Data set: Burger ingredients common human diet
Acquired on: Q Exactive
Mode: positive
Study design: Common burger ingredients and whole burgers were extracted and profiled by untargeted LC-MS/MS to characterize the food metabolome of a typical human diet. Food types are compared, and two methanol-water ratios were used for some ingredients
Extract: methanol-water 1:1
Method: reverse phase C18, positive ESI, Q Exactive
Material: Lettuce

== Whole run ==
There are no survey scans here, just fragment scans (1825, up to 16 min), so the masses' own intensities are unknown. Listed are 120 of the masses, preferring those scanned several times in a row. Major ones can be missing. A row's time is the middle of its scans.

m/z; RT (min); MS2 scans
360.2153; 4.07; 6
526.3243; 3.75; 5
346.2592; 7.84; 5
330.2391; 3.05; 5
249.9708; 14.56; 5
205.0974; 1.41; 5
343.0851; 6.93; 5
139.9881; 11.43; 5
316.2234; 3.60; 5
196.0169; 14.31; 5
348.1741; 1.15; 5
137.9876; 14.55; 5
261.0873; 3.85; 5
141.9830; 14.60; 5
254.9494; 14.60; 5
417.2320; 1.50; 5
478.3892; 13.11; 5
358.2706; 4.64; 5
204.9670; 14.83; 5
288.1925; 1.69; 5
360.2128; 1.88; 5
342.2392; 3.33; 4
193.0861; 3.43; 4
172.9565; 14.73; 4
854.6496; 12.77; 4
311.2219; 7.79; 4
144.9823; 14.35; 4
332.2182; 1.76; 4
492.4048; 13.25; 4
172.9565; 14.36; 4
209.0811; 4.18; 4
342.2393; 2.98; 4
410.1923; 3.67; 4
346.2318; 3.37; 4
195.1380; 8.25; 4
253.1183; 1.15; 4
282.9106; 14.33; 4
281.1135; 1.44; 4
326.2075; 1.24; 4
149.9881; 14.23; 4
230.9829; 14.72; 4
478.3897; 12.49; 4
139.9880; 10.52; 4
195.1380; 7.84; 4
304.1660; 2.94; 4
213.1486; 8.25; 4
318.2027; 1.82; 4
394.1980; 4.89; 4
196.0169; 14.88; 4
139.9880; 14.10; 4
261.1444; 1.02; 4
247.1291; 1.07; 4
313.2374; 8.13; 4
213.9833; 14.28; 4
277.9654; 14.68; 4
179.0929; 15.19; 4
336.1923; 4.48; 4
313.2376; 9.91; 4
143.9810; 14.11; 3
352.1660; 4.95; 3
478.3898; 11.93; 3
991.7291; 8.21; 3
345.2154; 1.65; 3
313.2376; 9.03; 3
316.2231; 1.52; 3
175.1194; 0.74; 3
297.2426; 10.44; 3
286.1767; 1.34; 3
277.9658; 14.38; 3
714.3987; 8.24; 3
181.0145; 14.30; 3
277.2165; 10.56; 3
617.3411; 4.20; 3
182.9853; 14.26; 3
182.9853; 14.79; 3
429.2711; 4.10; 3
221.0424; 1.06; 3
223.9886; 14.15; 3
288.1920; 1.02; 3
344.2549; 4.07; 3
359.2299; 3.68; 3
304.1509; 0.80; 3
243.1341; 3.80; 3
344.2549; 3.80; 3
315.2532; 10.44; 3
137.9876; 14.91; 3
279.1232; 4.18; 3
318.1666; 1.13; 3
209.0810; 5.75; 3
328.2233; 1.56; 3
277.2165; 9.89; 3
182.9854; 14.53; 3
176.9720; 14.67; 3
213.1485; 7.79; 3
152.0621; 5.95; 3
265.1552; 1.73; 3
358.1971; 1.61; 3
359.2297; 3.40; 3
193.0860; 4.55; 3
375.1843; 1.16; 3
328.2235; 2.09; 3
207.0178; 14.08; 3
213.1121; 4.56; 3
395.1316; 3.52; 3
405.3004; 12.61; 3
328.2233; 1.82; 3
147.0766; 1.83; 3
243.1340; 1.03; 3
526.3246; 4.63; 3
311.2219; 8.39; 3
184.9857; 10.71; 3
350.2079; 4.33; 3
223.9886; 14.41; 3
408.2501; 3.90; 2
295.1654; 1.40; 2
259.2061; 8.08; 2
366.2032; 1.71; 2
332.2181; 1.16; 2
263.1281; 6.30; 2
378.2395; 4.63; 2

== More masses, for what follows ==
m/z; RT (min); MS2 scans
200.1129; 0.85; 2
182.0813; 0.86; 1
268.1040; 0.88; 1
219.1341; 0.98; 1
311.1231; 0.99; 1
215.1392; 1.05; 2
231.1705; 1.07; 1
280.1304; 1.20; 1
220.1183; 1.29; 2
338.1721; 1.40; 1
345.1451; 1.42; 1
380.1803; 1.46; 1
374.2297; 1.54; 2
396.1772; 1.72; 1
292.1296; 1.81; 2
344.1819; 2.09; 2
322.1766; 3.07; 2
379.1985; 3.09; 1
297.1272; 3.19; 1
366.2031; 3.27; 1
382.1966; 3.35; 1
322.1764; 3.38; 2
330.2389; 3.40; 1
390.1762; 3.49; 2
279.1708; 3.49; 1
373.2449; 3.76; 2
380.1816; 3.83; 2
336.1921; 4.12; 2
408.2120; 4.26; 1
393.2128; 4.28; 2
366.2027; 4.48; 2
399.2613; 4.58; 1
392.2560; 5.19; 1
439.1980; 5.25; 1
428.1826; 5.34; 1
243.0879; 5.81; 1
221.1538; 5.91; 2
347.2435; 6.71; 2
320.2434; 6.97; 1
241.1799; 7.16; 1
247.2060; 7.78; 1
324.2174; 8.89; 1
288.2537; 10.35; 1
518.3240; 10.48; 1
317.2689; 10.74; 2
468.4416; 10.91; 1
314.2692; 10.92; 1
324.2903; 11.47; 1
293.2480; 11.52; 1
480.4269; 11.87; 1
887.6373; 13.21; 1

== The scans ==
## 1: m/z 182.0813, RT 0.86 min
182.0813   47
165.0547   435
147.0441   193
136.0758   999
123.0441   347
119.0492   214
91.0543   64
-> Neutral formula C9H11NO3 ([M+H]+); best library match Tyrosine, SMILES NC(Cc1ccc(O)cc1)C(=O)O. (Organic acids and derivatives / Carboxylic acids and derivatives).
Assigned peaks:
182.0813: C9H12NO3+ precursor
165.0547: C9H9O3+ (NH3 lost)
147.0441: C9H7O2+ (H2O + NH3 lost)
136.0758: C8H10NO+ (CH2O2 lost)
123.0441: C7H7O2+ (C2H5NO lost)
119.0492: C8H7O+ (CH5NO2 lost)
91.0543: C7H7+ (C2H5NO3 lost)

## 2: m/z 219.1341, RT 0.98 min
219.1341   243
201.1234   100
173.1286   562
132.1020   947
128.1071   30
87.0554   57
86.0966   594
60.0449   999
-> Serylleucine, C9H18N2O4, [M+H]+, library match (level 2). SMILES CC(C)CC(NC(=O)C(N)CO)C(=O)O A positional isomer or stereoisomer could give the same spectrum. Compound class: Organic acids and derivatives / Carboxylic acids and derivatives.
Assigned peaks:
219.1341: C9H19N2O4+ precursor
201.1234: C9H17N2O3+ (H2O lost)
173.1286: C8H17N2O2+ (CH2O2 lost)
132.1020: C6H14NO2+ (C3H5NO2 lost)
128.1071: C7H14NO+ (C2H5NO3 lost)
87.0554: C3H7N2O+ (C6H12O3 lost)
86.0966: C5H12N+ (C4H7NO4 lost)
60.0449: C2H6NO+ (C7H13NO3 lost)

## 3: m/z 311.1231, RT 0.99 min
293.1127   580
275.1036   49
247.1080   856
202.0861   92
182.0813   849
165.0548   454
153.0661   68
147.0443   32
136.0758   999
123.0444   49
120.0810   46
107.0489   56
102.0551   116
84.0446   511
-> Level 2: alpha-Glutamyl-Tyrosine | C14H18N2O6 | [M+H]+ | NC(CCC(=O)O)C(O)=NC(Cc1ccc(O)cc1)C(=O)O No standard was run, so an isomer is possible. Class: Organic acids and derivatives / Carboxylic acids and derivatives.
Assigned peaks:
293.1127: C14H17N2O5+ (H2O lost)
247.1080: C13H15N2O3+ (CH2O2 + H2O lost)
202.0861: C12H12NO2+ (C2H7NO4 lost)
182.0813: C9H12NO3+ (C5H7NO3 lost)
165.0548: C9H9O3+ from *C(Cc1ccc(O)cc1)C(=O)O
153.0661: C7H9N2O2+ (C7H10O4 lost)
136.0758: C8H10NO+ tyrosine immonium
102.0551: C4H8NO2+ from *C(N)CCC(=O)O
84.0446: C4H6NO+

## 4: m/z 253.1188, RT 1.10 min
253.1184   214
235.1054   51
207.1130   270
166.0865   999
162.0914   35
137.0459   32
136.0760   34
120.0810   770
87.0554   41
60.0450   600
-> [M+H]+ of Ser-phe (C12H16N2O4); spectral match. NC(CO)C(=O)NC(Cc1ccccc1)C(=O)O. Compound class: Carboxylic acids and derivatives.
Assigned peaks:
253.1184: C12H17N2O4+ precursor
207.1130: C11H15N2O2+ (CH2O2 lost)
166.0865: C9H12NO2+ from *NC(Cc1ccccc1)C(=O)O
162.0914: C10H12NO+ (C2H5NO3 lost)
136.0760: C8H10NO+ (C4H7NO3 lost)
120.0810: C8H10N+ phenylalanine immonium
87.0554: C3H7N2O+ (C9H10O3 lost)
60.0450: C2H6NO+ (C10H11NO3 lost)

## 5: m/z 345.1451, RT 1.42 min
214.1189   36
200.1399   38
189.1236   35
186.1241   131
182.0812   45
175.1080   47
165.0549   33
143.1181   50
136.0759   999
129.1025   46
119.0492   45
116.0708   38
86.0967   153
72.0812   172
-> [M+H]+ of C18H20N2O5. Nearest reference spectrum Tyr-Tyr, NC(Cc1ccc(O)cc1)C(O)=NC(Cc1ccc(O)cc1)C(=O)O; the fit is partial, so an isomer is as likely. Compound class: Organic acids and derivatives > Carboxylic acids and derivatives.
Assigned peaks:
182.0812: C9H12NO3+ (C9H9NO2 lost)
165.0549: C9H9O3+ (C9H12N2O2 lost)
136.0759: C8H10NO+
119.0492: C8H7O+

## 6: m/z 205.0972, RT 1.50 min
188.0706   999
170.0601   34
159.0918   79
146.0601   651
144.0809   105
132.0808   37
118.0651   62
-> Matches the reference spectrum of Tryptophan. Formula C11H12N2O2, ion [M+H]+, structure NC(Cc1c[nH]c2ccccc12)C(=O)O. Could also be O=C(O)CNCc1c[nH]c2ccccc12. Belongs to Indoles and derivatives.
Assigned peaks:
188.0706: C11H10NO2+ (NH3 lost)
170.0601: C11H8NO+ (H2O + NH3 lost)
159.0918: C10H11N2+ (CH2O2 lost)
146.0601: C9H8NO+ (C2H5NO lost)
144.0809: C10H10N+ (CH3NO2 lost)
132.0808: C9H10N+ (C2H3NO2 lost)
118.0651: C8H8N+ (C3H5NO2 lost)

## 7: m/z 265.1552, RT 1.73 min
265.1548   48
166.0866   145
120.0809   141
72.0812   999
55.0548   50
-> [M+H]+ of C14H20N2O3; probably Valylphenylalanine, CC(C)C(N)C(=O)NC(Cc1ccccc1)C(=O)O or a near isomer. Class: Carboxylic acids and derivatives.
Assigned peaks:
265.1548: C14H21N2O3+ precursor
166.0866: C9H12NO2+ (C5H9NO lost)
120.0809: C8H10N+ (C6H11NO3 lost)
72.0812: C4H10N+ (C10H11NO3 lost)
55.0548: C4H7+

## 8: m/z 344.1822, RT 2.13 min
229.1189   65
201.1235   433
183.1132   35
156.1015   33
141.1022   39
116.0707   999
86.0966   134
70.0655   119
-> Tentatively Asp-Ile-Pro, CCC(C)C(NC(=O)C(N)CC(=O)O)C(=O)N1CCCC1C(=O)O or a related isomer (C15H25N3O6, [M+H]+). Class: Carboxylic acids and derivatives.
Assigned peaks:
229.1189: C10H17N2O4+ (C5H9NO2 lost)
201.1235: C9H17N2O3+ (C6H9NO3 lost)
116.0707: C5H10NO2+
86.0966: C5H12N+
70.0655: C4H8N+

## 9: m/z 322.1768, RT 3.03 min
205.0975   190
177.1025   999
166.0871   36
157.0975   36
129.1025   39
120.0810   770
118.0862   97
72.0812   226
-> [M+H]+ of C16H23N3O4; probably Gly-Phe-Val, CC(C)C(NC(=O)C(Cc1ccccc1)NC(=O)CN)C(=O)O or a near isomer. Class: Carboxylic acids and derivatives.
Assigned peaks:
205.0975: C11H13N2O2+ (C5H11NO2 lost)
177.1025: C10H13N2O+ (C6H11NO3 lost)
120.0810: C8H10N+
118.0862: C5H12NO2+
72.0812: C4H10N+

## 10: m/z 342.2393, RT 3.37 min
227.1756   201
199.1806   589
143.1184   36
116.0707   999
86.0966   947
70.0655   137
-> Tentatively Ile-Ile-Pro, CCC(C)C(N)C(=O)NC(C(=O)N1CCCC1C(=O)O)C(C)CC or a related isomer (C17H31N3O4, [M+H]+). Class: Carboxylic acids and derivatives.
Assigned peaks:
227.1756: C12H23N2O2+ (C5H9NO2 lost)
199.1806: C11H23N2O+ (C6H9NO3 lost)
116.0707: C5H10NO2+
86.0966: C5H12N+
70.0655: C4H8N+
Possible structures for C17H31N3O4 [M+H]+ (probability):
Ile-Ile-Pro, CCC(C)C(N)C(=O)NC(C(=O)N1CCCC1C(=O)O)C(C)CC, p=0.25
Ile-Leu-Pro, CCC(C)C(N)C(=O)NC(CC(C)C)C(=O)N1CCCC1C(=O)O, p=0.08
Leu-Ile-Pro, CCC(C)C(NC(=O)C(N)CC(C)C)C(=O)N1CCCC1C(=O)O, p=0.05
Leu-Leu-Pro, CC(C)CC(N)C(=O)NC(CC(C)C)C(=O)N1CCCC1C(=O)O, p=0.05
none of these, p=0.57

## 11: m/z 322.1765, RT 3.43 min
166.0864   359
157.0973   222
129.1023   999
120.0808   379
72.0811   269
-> Tentatively Val-Gly-Phe, CC(C)C(N)C(=O)NCC(=O)NC(Cc1ccccc1)C(=O)O or a related isomer (C16H23N3O4, [M+H]+). Class: Polypeptides.
Assigned peaks:
166.0864: C9H12NO2+ (C7H12N2O2 lost)
157.0973: C7H13N2O2+ (C9H11NO2 lost)
129.1023: C6H13N2O+ (C10H11NO3 lost)
120.0808: C8H10N+
72.0811: C4H10N+

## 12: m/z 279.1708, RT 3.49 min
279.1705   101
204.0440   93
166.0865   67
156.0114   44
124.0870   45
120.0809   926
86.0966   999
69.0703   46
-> Tentatively H-Leu-Phe-OH, CC(C)CC(N)C(=O)NC(Cc1ccccc1)C(=O)O or a related isomer (C15H22N2O3, [M+H]+). Class: Carboxylic acids and derivatives.
Assigned peaks:
279.1705: C15H23N2O3+ precursor
166.0865: C9H12NO2+ (C6H11NO lost)
120.0809: C8H10N+ (C7H13NO3 lost)
86.0966: C5H12N+ (C10H11NO3 lost)
69.0703: C5H9+

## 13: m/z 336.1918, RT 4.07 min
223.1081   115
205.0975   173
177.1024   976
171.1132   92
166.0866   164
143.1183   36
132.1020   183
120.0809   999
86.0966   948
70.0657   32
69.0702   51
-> Tentatively Gly-Leu-Phe, CC(C)CC(NC(=O)CN)C(=O)NC(Cc1ccccc1)C(=O)O or a related isomer (C17H25N3O4, [M+H]+).
Assigned peaks:
223.1081: C11H15N2O3+ (C6H11NO lost)
205.0975: C11H13N2O2+ (C6H13NO2 lost)
177.1024: C10H13N2O+ (C7H13NO3 lost)
171.1132: C8H15N2O2+ (C9H11NO2 lost)
166.0866: C9H12NO2+ (C8H14N2O2 lost)
132.1020: C6H14NO2+
120.0809: C8H10N+
86.0966: C5H12N+
69.0702: C5H9+
Possible structures for C17H25N3O4 [M+H]+ (probability):
Gly-Leu-Phe, CC(C)CC(NC(=O)CN)C(=O)NC(Cc1ccccc1)C(=O)O, p=0.29
Gly-Phe-Leu, CC(C)CC(NC(=O)C(Cc1ccccc1)NC(=O)CN)C(=O)O, p=0.05
Gly-Phe-Ile, CCC(C)C(NC(=O)C(Cc1ccccc1)NC(=O)CN)C(=O)O, p=0.05
Gly-Ile-Phe, CCC(C)C(NC(=O)CN)C(=O)NC(Cc1ccccc1)C(=O)O, p=0.05
none of these, p=0.56

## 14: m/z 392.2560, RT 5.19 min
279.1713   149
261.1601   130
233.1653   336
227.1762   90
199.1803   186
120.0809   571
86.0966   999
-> Tentatively Leu-Leu-Phe, CC(C)CC(N)C(=O)NC(CC(C)C)C(=O)NC(Cc1ccccc1)C(=O)O or a related isomer (C21H33N3O4, [M+H]+). Class: Polypeptides.
Assigned peaks:
279.1713: C15H23N2O3+ (C6H11NO lost)
261.1601: C15H21N2O2+ (C6H13NO2 lost)
233.1653: C14H21N2O+ (C7H13NO3 lost)
227.1762: C12H23N2O2+ (C9H11NO2 lost)
199.1803: C11H23N2O+ (C10H11NO3 lost)
120.0809: C8H10N+
86.0966: C5H12N+
Possible structures for C21H33N3O4 [M+H]+ (probability):
Leu-Leu-Phe, CC(C)CC(N)C(=O)NC(CC(C)C)C(=O)NC(Cc1ccccc1)C(=O)O, p=0.21
Ile-Leu-Phe, CCC(C)C(N)C(=O)NC(CC(C)C)C(=O)NC(Cc1ccccc1)C(=O)O, p=0.05
Leu-Ile-Phe, CCC(C)C(NC(=O)C(N)CC(C)C)C(=O)NC(Cc1ccccc1)C(=O)O, p=0.05
Ile-Ile-Phe, CCC(C)C(N)C(=O)NC(C(=O)NC(Cc1ccccc1)C(=O)O)C(C)CC, p=0.04
none of these, p=0.65

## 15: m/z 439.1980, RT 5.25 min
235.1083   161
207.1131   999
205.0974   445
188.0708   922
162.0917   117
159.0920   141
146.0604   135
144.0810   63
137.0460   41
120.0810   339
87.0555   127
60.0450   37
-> [M+H]+ of C23H26N4O5; probably NC(CO)C(=O)NC(Cc1ccccc1)C(=O)NC(Cc1c[nH]c2ccccc12)C(=O)O or a near isomer. Class: Polypeptides.
Assigned peaks:
235.1083: C12H15N2O3+
207.1131: C11H15N2O2+
205.0974: C11H13N2O2+
188.0708: C11H10NO2+
162.0917: C10H12NO+
159.0920: C10H11N2+
146.0604: C9H8NO+
144.0810: C10H10N+
137.0460: C5H5N4O+
120.0810: C8H10N+
87.0555: C3H7N2O+

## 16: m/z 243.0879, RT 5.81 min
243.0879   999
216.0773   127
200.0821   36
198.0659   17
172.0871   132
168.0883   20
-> C12H10N4O2, seen as [M+H]+; assigned to lumichrome, Cc1cc2nc3[nH]c(=O)[nH]c(=O)c3nc2cc1C. Class: Pteridines and derivatives.
Assigned peaks:
243.0879: C12H11N4O2+ precursor
216.0773: C11H10N3O2+ (HCN lost)
200.0821: C11H10N3O+ (HNCO lost)
198.0659: C11H8N3O+ (CH3NO lost)
172.0871: C10H10N3+ (C2HNO2 lost)
Possible structures for C12H10N4O2 [M+H]+ (probability):
lumichrome, Cc1cc2nc3[nH]c(=O)[nH]c(=O)c3nc2cc1C, p=0.94
none of these, p=0.06

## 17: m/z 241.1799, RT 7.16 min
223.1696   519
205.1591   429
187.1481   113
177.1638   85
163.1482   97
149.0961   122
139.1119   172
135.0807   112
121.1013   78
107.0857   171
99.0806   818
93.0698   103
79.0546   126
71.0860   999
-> A weak lead: FA 14:2;O, C14H24O3, [M+H]+.
Assigned peaks:
223.1696: C14H23O2+ (H2O lost)
205.1591: C14H21O+ (2 H2O lost)
187.1481: C14H19+ (3 H2O lost)
177.1638: C13H21+ (CH2O2 + H2O lost)
163.1482: C12H19+ (C2H6O3 lost)
139.1119: C9H15O+ (C5H10O2 lost)
121.1013: C9H13+ (C5H12O3 lost)
107.0857: C8H11+ (C6H14O3 lost)
99.0806: C6H11O+ (C8H14O2 lost)
93.0698: C7H9+ (C7H16O3 lost)
79.0546: C6H7+ (C8H18O3 lost)
71.0860: C5H11+ (C9H14O3 lost)

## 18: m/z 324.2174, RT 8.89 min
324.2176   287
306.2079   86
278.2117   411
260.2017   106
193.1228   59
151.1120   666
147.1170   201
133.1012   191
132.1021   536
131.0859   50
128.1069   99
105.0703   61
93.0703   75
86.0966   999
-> Neutral formula C18H29NO4 ([M+H]+); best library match JA-L-Ile, SMILES CCC=CCC1C(=O)CCC1CC(=O)NC(C(=O)O)C(C)CC. Isomers are not excluded. Compound class: Organic acids and derivatives / Carboxylic acids and derivatives.
Assigned peaks:
324.2176: C18H30NO4+ precursor
278.2117: C17H28NO2+ (CH2O2 lost)
260.2017: C17H26NO+ (CH2O2 + H2O lost)
193.1228: C12H17O2+ (C6H13NO2 lost)
151.1120: C10H15O+ (C8H15NO3 lost)
147.1170: C11H15+ (C7H15NO4 lost)
133.1012: C10H13+ (C8H17NO4 lost)
132.1021: C6H14NO2+ (C12H16O2 lost)
131.0859: C10H11+ (C8H19NO4 lost)
128.1069: C7H14NO+ (C11H16O3 lost)
105.0703: C8H9+
93.0703: C7H9+
86.0966: C5H12N+

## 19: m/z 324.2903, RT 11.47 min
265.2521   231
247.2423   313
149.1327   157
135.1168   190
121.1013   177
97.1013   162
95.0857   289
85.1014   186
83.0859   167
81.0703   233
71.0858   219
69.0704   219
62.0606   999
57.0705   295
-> Level 3: NAE 18:2 | C20H37NO2 | [M+H]+.
Assigned peaks:
265.2521: C18H33O+ (C2H5NO lost)
247.2423: C18H31+ (C2H7NO2 lost)
149.1327: C11H17+ (C9H21NO2 lost)
135.1168: C10H15+ (C10H23NO2 lost)
121.1013: C9H13+
97.1013: C7H13+
95.0857: C7H11+
85.1014: C6H13+
83.0859: C6H11+
81.0703: C6H9+
71.0858: C5H11+
69.0704: C5H9+
62.0606: C2H8NO+
57.0705: C4H9+

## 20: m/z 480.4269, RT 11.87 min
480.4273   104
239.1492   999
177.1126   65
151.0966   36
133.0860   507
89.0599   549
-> Tentatively 2-[2-[2-[2-(2-hexadecoxyethoxy)ethoxy]ethoxy]ethoxy]ethanol, CCCCCCCCCCCCCCCCOCCOCCOCCOCCOCCO or a related isomer (C26H54O6, [M+NH4]+). Class: Organooxygen compounds.
Assigned peaks:
480.4273: C26H58NO6+ precursor
239.1492: C10H23O6+

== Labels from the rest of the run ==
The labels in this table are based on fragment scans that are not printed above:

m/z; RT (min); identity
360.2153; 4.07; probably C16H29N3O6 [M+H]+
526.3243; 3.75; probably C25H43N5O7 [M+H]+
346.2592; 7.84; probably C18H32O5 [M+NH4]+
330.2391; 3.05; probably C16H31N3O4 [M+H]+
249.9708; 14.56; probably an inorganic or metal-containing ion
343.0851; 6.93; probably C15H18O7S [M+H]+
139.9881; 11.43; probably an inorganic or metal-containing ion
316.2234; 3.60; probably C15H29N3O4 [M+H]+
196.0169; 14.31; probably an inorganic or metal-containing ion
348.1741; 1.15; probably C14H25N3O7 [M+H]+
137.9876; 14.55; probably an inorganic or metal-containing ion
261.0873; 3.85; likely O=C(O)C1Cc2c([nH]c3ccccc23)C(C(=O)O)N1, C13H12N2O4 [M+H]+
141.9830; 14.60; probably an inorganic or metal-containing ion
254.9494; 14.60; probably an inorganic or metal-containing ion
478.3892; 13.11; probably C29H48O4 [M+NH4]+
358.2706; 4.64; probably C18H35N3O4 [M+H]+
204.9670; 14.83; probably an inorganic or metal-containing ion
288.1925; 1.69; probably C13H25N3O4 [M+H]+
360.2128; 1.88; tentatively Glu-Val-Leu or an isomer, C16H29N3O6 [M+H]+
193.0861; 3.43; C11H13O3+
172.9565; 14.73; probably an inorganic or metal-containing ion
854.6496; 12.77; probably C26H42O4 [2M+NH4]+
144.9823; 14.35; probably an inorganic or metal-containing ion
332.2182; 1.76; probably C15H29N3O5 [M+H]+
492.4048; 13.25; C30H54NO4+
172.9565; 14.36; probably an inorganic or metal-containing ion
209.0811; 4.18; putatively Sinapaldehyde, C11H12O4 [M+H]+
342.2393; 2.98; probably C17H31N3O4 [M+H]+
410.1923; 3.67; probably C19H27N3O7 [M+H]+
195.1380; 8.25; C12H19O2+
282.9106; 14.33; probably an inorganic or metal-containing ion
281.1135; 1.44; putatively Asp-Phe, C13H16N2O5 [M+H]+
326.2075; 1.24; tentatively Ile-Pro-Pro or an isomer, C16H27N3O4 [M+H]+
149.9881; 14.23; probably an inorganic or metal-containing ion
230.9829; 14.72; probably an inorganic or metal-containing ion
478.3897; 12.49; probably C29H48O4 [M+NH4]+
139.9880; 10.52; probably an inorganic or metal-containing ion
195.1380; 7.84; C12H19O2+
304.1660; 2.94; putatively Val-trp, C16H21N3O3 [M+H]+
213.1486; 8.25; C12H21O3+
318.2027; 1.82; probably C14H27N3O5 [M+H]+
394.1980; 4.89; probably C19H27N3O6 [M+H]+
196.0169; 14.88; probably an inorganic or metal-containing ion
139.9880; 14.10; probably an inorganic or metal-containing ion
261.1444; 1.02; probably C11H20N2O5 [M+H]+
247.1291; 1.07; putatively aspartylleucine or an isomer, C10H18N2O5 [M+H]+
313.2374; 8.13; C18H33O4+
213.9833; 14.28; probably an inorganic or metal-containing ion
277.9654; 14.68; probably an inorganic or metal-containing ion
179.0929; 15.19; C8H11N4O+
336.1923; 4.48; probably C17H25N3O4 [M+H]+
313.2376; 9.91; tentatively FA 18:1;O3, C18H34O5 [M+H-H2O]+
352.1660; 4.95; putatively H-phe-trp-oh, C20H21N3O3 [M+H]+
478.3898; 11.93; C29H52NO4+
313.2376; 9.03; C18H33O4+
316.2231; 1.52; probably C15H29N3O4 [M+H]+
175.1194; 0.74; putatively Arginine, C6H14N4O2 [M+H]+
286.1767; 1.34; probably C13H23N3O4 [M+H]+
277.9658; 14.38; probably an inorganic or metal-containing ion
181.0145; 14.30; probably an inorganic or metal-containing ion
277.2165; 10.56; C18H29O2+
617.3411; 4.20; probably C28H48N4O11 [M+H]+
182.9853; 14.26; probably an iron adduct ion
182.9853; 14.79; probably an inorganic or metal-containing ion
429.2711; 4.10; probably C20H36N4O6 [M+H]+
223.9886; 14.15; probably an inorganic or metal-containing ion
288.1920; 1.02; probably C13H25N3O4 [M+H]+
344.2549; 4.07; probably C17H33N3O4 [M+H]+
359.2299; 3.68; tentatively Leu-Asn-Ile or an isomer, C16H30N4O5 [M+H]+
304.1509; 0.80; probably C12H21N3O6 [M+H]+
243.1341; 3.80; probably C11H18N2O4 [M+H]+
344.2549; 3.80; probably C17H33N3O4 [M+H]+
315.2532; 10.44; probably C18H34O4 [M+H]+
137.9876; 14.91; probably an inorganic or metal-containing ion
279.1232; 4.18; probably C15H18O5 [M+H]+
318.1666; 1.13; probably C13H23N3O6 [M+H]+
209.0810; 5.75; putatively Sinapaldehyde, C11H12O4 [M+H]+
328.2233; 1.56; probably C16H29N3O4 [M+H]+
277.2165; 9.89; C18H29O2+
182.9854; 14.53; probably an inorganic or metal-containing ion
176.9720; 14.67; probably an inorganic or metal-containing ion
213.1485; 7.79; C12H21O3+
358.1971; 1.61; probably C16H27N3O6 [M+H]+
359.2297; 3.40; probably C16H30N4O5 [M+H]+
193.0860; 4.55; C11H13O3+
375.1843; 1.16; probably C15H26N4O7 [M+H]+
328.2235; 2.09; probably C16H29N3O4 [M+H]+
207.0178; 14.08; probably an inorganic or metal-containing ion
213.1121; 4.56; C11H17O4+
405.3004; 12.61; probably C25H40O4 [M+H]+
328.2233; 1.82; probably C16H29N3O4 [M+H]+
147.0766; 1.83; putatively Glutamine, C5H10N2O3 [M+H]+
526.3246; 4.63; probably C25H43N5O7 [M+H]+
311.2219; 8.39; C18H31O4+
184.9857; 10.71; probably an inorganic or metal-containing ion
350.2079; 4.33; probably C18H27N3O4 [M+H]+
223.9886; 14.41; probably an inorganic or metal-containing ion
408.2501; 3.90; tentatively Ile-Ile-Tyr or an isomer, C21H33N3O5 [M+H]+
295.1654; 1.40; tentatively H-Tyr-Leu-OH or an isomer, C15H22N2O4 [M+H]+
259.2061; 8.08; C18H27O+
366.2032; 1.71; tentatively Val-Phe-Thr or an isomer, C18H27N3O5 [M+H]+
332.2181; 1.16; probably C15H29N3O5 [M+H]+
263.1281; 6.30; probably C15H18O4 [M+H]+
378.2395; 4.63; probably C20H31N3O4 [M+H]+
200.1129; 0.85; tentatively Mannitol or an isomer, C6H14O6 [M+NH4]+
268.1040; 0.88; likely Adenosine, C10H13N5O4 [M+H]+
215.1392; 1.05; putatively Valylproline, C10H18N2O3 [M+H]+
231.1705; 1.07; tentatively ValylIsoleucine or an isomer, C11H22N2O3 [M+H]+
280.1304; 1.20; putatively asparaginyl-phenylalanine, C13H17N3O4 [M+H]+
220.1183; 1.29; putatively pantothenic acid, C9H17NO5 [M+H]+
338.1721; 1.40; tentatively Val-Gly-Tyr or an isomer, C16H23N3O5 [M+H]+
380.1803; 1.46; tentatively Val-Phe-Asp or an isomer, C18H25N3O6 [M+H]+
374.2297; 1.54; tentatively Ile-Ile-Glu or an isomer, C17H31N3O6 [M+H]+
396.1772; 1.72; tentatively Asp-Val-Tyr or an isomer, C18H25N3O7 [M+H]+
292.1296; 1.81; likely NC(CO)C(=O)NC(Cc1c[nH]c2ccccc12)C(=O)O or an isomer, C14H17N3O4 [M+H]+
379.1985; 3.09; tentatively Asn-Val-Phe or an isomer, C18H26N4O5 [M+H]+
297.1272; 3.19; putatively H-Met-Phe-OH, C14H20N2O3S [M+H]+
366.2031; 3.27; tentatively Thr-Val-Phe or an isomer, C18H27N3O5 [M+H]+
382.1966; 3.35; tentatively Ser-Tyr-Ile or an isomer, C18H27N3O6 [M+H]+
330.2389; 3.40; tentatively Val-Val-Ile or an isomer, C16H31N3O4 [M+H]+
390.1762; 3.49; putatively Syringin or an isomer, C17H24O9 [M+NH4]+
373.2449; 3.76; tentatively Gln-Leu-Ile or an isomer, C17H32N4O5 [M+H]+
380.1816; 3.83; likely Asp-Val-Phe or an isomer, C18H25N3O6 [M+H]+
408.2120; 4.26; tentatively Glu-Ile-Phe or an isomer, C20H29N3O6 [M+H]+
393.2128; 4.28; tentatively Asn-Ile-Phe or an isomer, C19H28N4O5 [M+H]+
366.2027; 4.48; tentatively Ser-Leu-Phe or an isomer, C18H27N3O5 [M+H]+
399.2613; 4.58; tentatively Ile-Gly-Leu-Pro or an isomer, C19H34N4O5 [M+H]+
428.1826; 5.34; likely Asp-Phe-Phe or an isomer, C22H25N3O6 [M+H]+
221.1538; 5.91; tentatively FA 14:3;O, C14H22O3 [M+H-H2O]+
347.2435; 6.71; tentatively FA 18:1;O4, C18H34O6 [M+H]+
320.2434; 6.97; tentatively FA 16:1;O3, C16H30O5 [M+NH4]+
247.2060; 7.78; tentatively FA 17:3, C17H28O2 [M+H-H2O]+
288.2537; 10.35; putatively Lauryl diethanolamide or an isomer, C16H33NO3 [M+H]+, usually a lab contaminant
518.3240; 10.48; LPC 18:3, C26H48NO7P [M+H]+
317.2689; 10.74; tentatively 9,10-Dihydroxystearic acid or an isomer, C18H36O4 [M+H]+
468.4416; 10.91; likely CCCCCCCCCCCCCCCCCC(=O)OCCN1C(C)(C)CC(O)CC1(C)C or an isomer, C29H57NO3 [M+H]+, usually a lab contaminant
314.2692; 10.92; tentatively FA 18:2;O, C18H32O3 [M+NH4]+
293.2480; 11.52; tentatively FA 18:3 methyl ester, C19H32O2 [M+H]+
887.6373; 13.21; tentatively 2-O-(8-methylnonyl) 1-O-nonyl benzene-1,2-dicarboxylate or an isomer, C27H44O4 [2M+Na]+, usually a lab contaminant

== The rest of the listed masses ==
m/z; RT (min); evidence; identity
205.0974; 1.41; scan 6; putatively Tryptophan or an isomer, C11H12N2O2 [M+H]+
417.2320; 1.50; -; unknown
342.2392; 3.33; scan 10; tentatively Ile-Ile-Pro or an isomer, C17H31N3O4 [M+H]+
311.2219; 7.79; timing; probably [M+H-H2O]+ of the molecule that gives 346.2592 (C18H32O5)
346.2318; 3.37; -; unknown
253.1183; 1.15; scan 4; putatively Ser-phe, C12H16N2O4 [M+H]+
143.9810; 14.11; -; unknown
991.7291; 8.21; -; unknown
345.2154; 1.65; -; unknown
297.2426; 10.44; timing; probably [M+H-H2O]+ of the molecule that gives 315.2532 (C18H34O4)
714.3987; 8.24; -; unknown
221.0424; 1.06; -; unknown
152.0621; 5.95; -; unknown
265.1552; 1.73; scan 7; likely Valylphenylalanine or an isomer, C14H20N2O3 [M+H]+
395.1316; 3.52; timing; probably [M+Na]+ of the molecule that gives 390.1762 (putatively Syringin or an isomer)
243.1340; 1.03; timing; probably [M+H-H2O]+ of the molecule that gives 261.1444 (C11H20N2O5)
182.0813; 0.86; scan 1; putatively Tyrosine, C9H11NO3 [M+H]+
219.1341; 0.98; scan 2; putatively Serylleucine or an isomer, C9H18N2O4 [M+H]+
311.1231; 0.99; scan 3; putatively alpha-Glutamyl-Tyrosine, C14H18N2O6 [M+H]+
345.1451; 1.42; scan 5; tentatively Tyr-Tyr or an isomer, C18H20N2O5 [M+H]+
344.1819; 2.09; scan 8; tentatively Asp-Ile-Pro or an isomer, C15H25N3O6 [M+H]+
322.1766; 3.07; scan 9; likely Gly-Phe-Val or an isomer, C16H23N3O4 [M+H]+
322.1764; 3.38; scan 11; tentatively Val-Gly-Phe or an isomer, C16H23N3O4 [M+H]+
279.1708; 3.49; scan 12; tentatively H-Leu-Phe-OH or an isomer, C15H22N2O3 [M+H]+
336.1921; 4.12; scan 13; tentatively Gly-Leu-Phe or an isomer, C17H25N3O4 [M+H]+
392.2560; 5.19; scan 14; tentatively Leu-Leu-Phe or an isomer, C21H33N3O4 [M+H]+
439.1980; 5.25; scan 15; likely NC(CO)C(=O)NC(Cc1ccccc1)C(=O)NC(Cc1c[nH]c2ccccc12)C(=O)O or an isomer, C23H26N4O5 [M+H]+
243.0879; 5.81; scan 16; lumichrome, C12H10N4O2 [M+H]+
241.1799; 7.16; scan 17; tentatively FA 14:2;O, C14H24O3 [M+H]+
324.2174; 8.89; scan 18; putatively JA-L-Ile or an isomer, C18H29NO4 [M+H]+
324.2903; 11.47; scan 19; NAE 18:2, C20H37NO2 [M+H]+
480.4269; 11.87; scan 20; tentatively 2-[2-[2-[2-(2-hexadecoxyethoxy)ethoxy]ethoxy]ethoxy]ethanol or an isomer, C26H54O6 [M+NH4]+, usually a lab contaminant

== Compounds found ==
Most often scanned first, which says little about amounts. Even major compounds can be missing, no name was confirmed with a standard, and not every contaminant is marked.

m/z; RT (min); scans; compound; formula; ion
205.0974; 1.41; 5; putatively Tryptophan or an isomer; C11H12N2O2; [M+H]+
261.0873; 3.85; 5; likely O=C(O)C1Cc2c([nH]c3ccccc23)C(C(=O)O)N1; C13H12N2O4; [M+H]+
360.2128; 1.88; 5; tentatively Glu-Val-Leu or an isomer; C16H29N3O6; [M+H]+
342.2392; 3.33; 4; tentatively Ile-Ile-Pro or an isomer; C17H31N3O4; [M+H]+
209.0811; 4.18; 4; putatively Sinapaldehyde; C11H12O4; [M+H]+
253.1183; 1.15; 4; putatively Ser-phe; C12H16N2O4; [M+H]+
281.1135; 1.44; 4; putatively Asp-Phe; C13H16N2O5; [M+H]+
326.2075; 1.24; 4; tentatively Ile-Pro-Pro or an isomer; C16H27N3O4; [M+H]+
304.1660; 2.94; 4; putatively Val-trp; C16H21N3O3; [M+H]+
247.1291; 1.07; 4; putatively aspartylleucine or an isomer; C10H18N2O5; [M+H]+
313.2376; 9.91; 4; tentatively FA 18:1;O3; C18H34O5; [M+H-H2O]+
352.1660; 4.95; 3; putatively H-phe-trp-oh; C20H21N3O3; [M+H]+
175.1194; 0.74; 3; putatively Arginine; C6H14N4O2; [M+H]+
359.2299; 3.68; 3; tentatively Leu-Asn-Ile or an isomer; C16H30N4O5; [M+H]+
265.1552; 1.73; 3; likely Valylphenylalanine or an isomer; C14H20N2O3; [M+H]+
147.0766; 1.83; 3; putatively Glutamine; C5H10N2O3; [M+H]+
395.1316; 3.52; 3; putatively Syringin or an isomer; C17H24O9; probably [M+Na]+
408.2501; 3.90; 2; tentatively Ile-Ile-Tyr or an isomer; C21H33N3O5; [M+H]+
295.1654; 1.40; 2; tentatively H-Tyr-Leu-OH or an isomer; C15H22N2O4; [M+H]+
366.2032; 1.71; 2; tentatively Val-Phe-Thr or an isomer; C18H27N3O5; [M+H]+
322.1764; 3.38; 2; tentatively Val-Gly-Phe or an isomer; C16H23N3O4; [M+H]+
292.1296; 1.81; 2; likely NC(CO)C(=O)NC(Cc1c[nH]c2ccccc12)C(=O)O or an isomer; C14H17N3O4; [M+H]+
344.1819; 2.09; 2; tentatively Asp-Ile-Pro or an isomer; C15H25N3O6; [M+H]+
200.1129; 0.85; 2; tentatively Mannitol or an isomer; C6H14O6; [M+NH4]+
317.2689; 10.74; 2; tentatively 9,10-Dihydroxystearic acid or an isomer; C18H36O4; [M+H]+
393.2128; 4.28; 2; tentatively Asn-Ile-Phe or an isomer; C19H28N4O5; [M+H]+
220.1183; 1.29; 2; putatively pantothenic acid; C9H17NO5; [M+H]+
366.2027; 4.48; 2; tentatively Ser-Leu-Phe or an isomer; C18H27N3O5; [M+H]+
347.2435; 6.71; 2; tentatively FA 18:1;O4; C18H34O6; [M+H]+
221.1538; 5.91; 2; tentatively FA 14:3;O; C14H22O3; [M+H-H2O]+
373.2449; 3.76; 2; tentatively Gln-Leu-Ile or an isomer; C17H32N4O5; [M+H]+
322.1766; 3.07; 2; likely Gly-Phe-Val or an isomer; C16H23N3O4; [M+H]+
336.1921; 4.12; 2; tentatively Gly-Leu-Phe or an isomer; C17H25N3O4; [M+H]+
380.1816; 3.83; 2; likely Asp-Val-Phe or an isomer; C18H25N3O6; [M+H]+
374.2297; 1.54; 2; tentatively Ile-Ile-Glu or an isomer; C17H31N3O6; [M+H]+
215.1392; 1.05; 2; putatively Valylproline; C10H18N2O3; [M+H]+
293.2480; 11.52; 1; tentatively FA 18:3 methyl ester; C19H32O2; [M+H]+
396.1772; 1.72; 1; tentatively Asp-Val-Tyr or an isomer; C18H25N3O7; [M+H]+
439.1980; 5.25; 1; likely NC(CO)C(=O)NC(Cc1ccccc1)C(=O)NC(Cc1c[nH]c2ccccc12)C(=O)O or an isomer; C23H26N4O5; [M+H]+
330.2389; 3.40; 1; tentatively Val-Val-Ile or an isomer; C16H31N3O4; [M+H]+
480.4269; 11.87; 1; tentatively 2-[2-[2-[2-(2-hexadecoxyethoxy)ethoxy]ethoxy]ethoxy]ethanol or an isomer, usually a lab contaminant; C26H54O6; [M+NH4]+
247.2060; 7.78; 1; tentatively FA 17:3; C17H28O2; [M+H-H2O]+
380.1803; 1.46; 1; tentatively Val-Phe-Asp or an isomer; C18H25N3O6; [M+H]+
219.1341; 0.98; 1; putatively Serylleucine or an isomer; C9H18N2O4; [M+H]+
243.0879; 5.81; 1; lumichrome; C12H10N4O2; [M+H]+
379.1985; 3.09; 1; tentatively Asn-Val-Phe or an isomer; C18H26N4O5; [M+H]+
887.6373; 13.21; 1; tentatively 2-O-(8-methylnonyl) 1-O-nonyl benzene-1,2-dicarboxylate or an isomer, usually a lab contaminant; C27H44O4; [2M+Na]+
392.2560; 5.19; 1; tentatively Leu-Leu-Phe or an isomer; C21H33N3O4; [M+H]+
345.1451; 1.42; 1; tentatively Tyr-Tyr or an isomer; C18H20N2O5; [M+H]+
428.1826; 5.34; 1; likely Asp-Phe-Phe or an isomer; C22H25N3O6; [M+H]+
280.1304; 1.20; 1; putatively asparaginyl-phenylalanine; C13H17N3O4; [M+H]+
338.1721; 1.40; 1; tentatively Val-Gly-Tyr or an isomer; C16H23N3O5; [M+H]+
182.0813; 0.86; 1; putatively Tyrosine; C9H11NO3; [M+H]+
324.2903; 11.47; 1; NAE 18:2; C20H37NO2; [M+H]+
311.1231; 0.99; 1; putatively alpha-Glutamyl-Tyrosine; C14H18N2O6; [M+H]+
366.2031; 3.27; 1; tentatively Thr-Val-Phe or an isomer; C18H27N3O5; [M+H]+
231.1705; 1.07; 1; tentatively ValylIsoleucine or an isomer; C11H22N2O3; [M+H]+
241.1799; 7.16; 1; tentatively FA 14:2;O; C14H24O3; [M+H]+
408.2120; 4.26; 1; tentatively Glu-Ile-Phe or an isomer; C20H29N3O6; [M+H]+
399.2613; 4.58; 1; tentatively Ile-Gly-Leu-Pro or an isomer; C19H34N4O5; [M+H]+
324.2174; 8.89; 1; putatively JA-L-Ile or an isomer; C18H29NO4; [M+H]+
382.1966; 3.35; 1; tentatively Ser-Tyr-Ile or an isomer; C18H27N3O6; [M+H]+
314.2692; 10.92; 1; tentatively FA 18:2;O; C18H32O3; [M+NH4]+
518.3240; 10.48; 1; LPC 18:3; C26H48NO7P; [M+H]+
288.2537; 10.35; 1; putatively Lauryl diethanolamide or an isomer, usually a lab contaminant; C16H33NO3; [M+H]+
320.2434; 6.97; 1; tentatively FA 16:1;O3; C16H30O5; [M+NH4]+
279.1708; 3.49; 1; tentatively H-Leu-Phe-OH or an isomer; C15H22N2O3; [M+H]+
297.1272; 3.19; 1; putatively H-Met-Phe-OH; C14H20N2O3S; [M+H]+
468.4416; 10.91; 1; likely CCCCCCCCCCCCCCCCCC(=O)OCCN1C(C)(C)CC(O)CC1(C)C or an isomer, usually a lab contaminant; C29H57NO3; [M+H]+
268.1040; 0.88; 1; likely Adenosine; C10H13N5O4; [M+H]+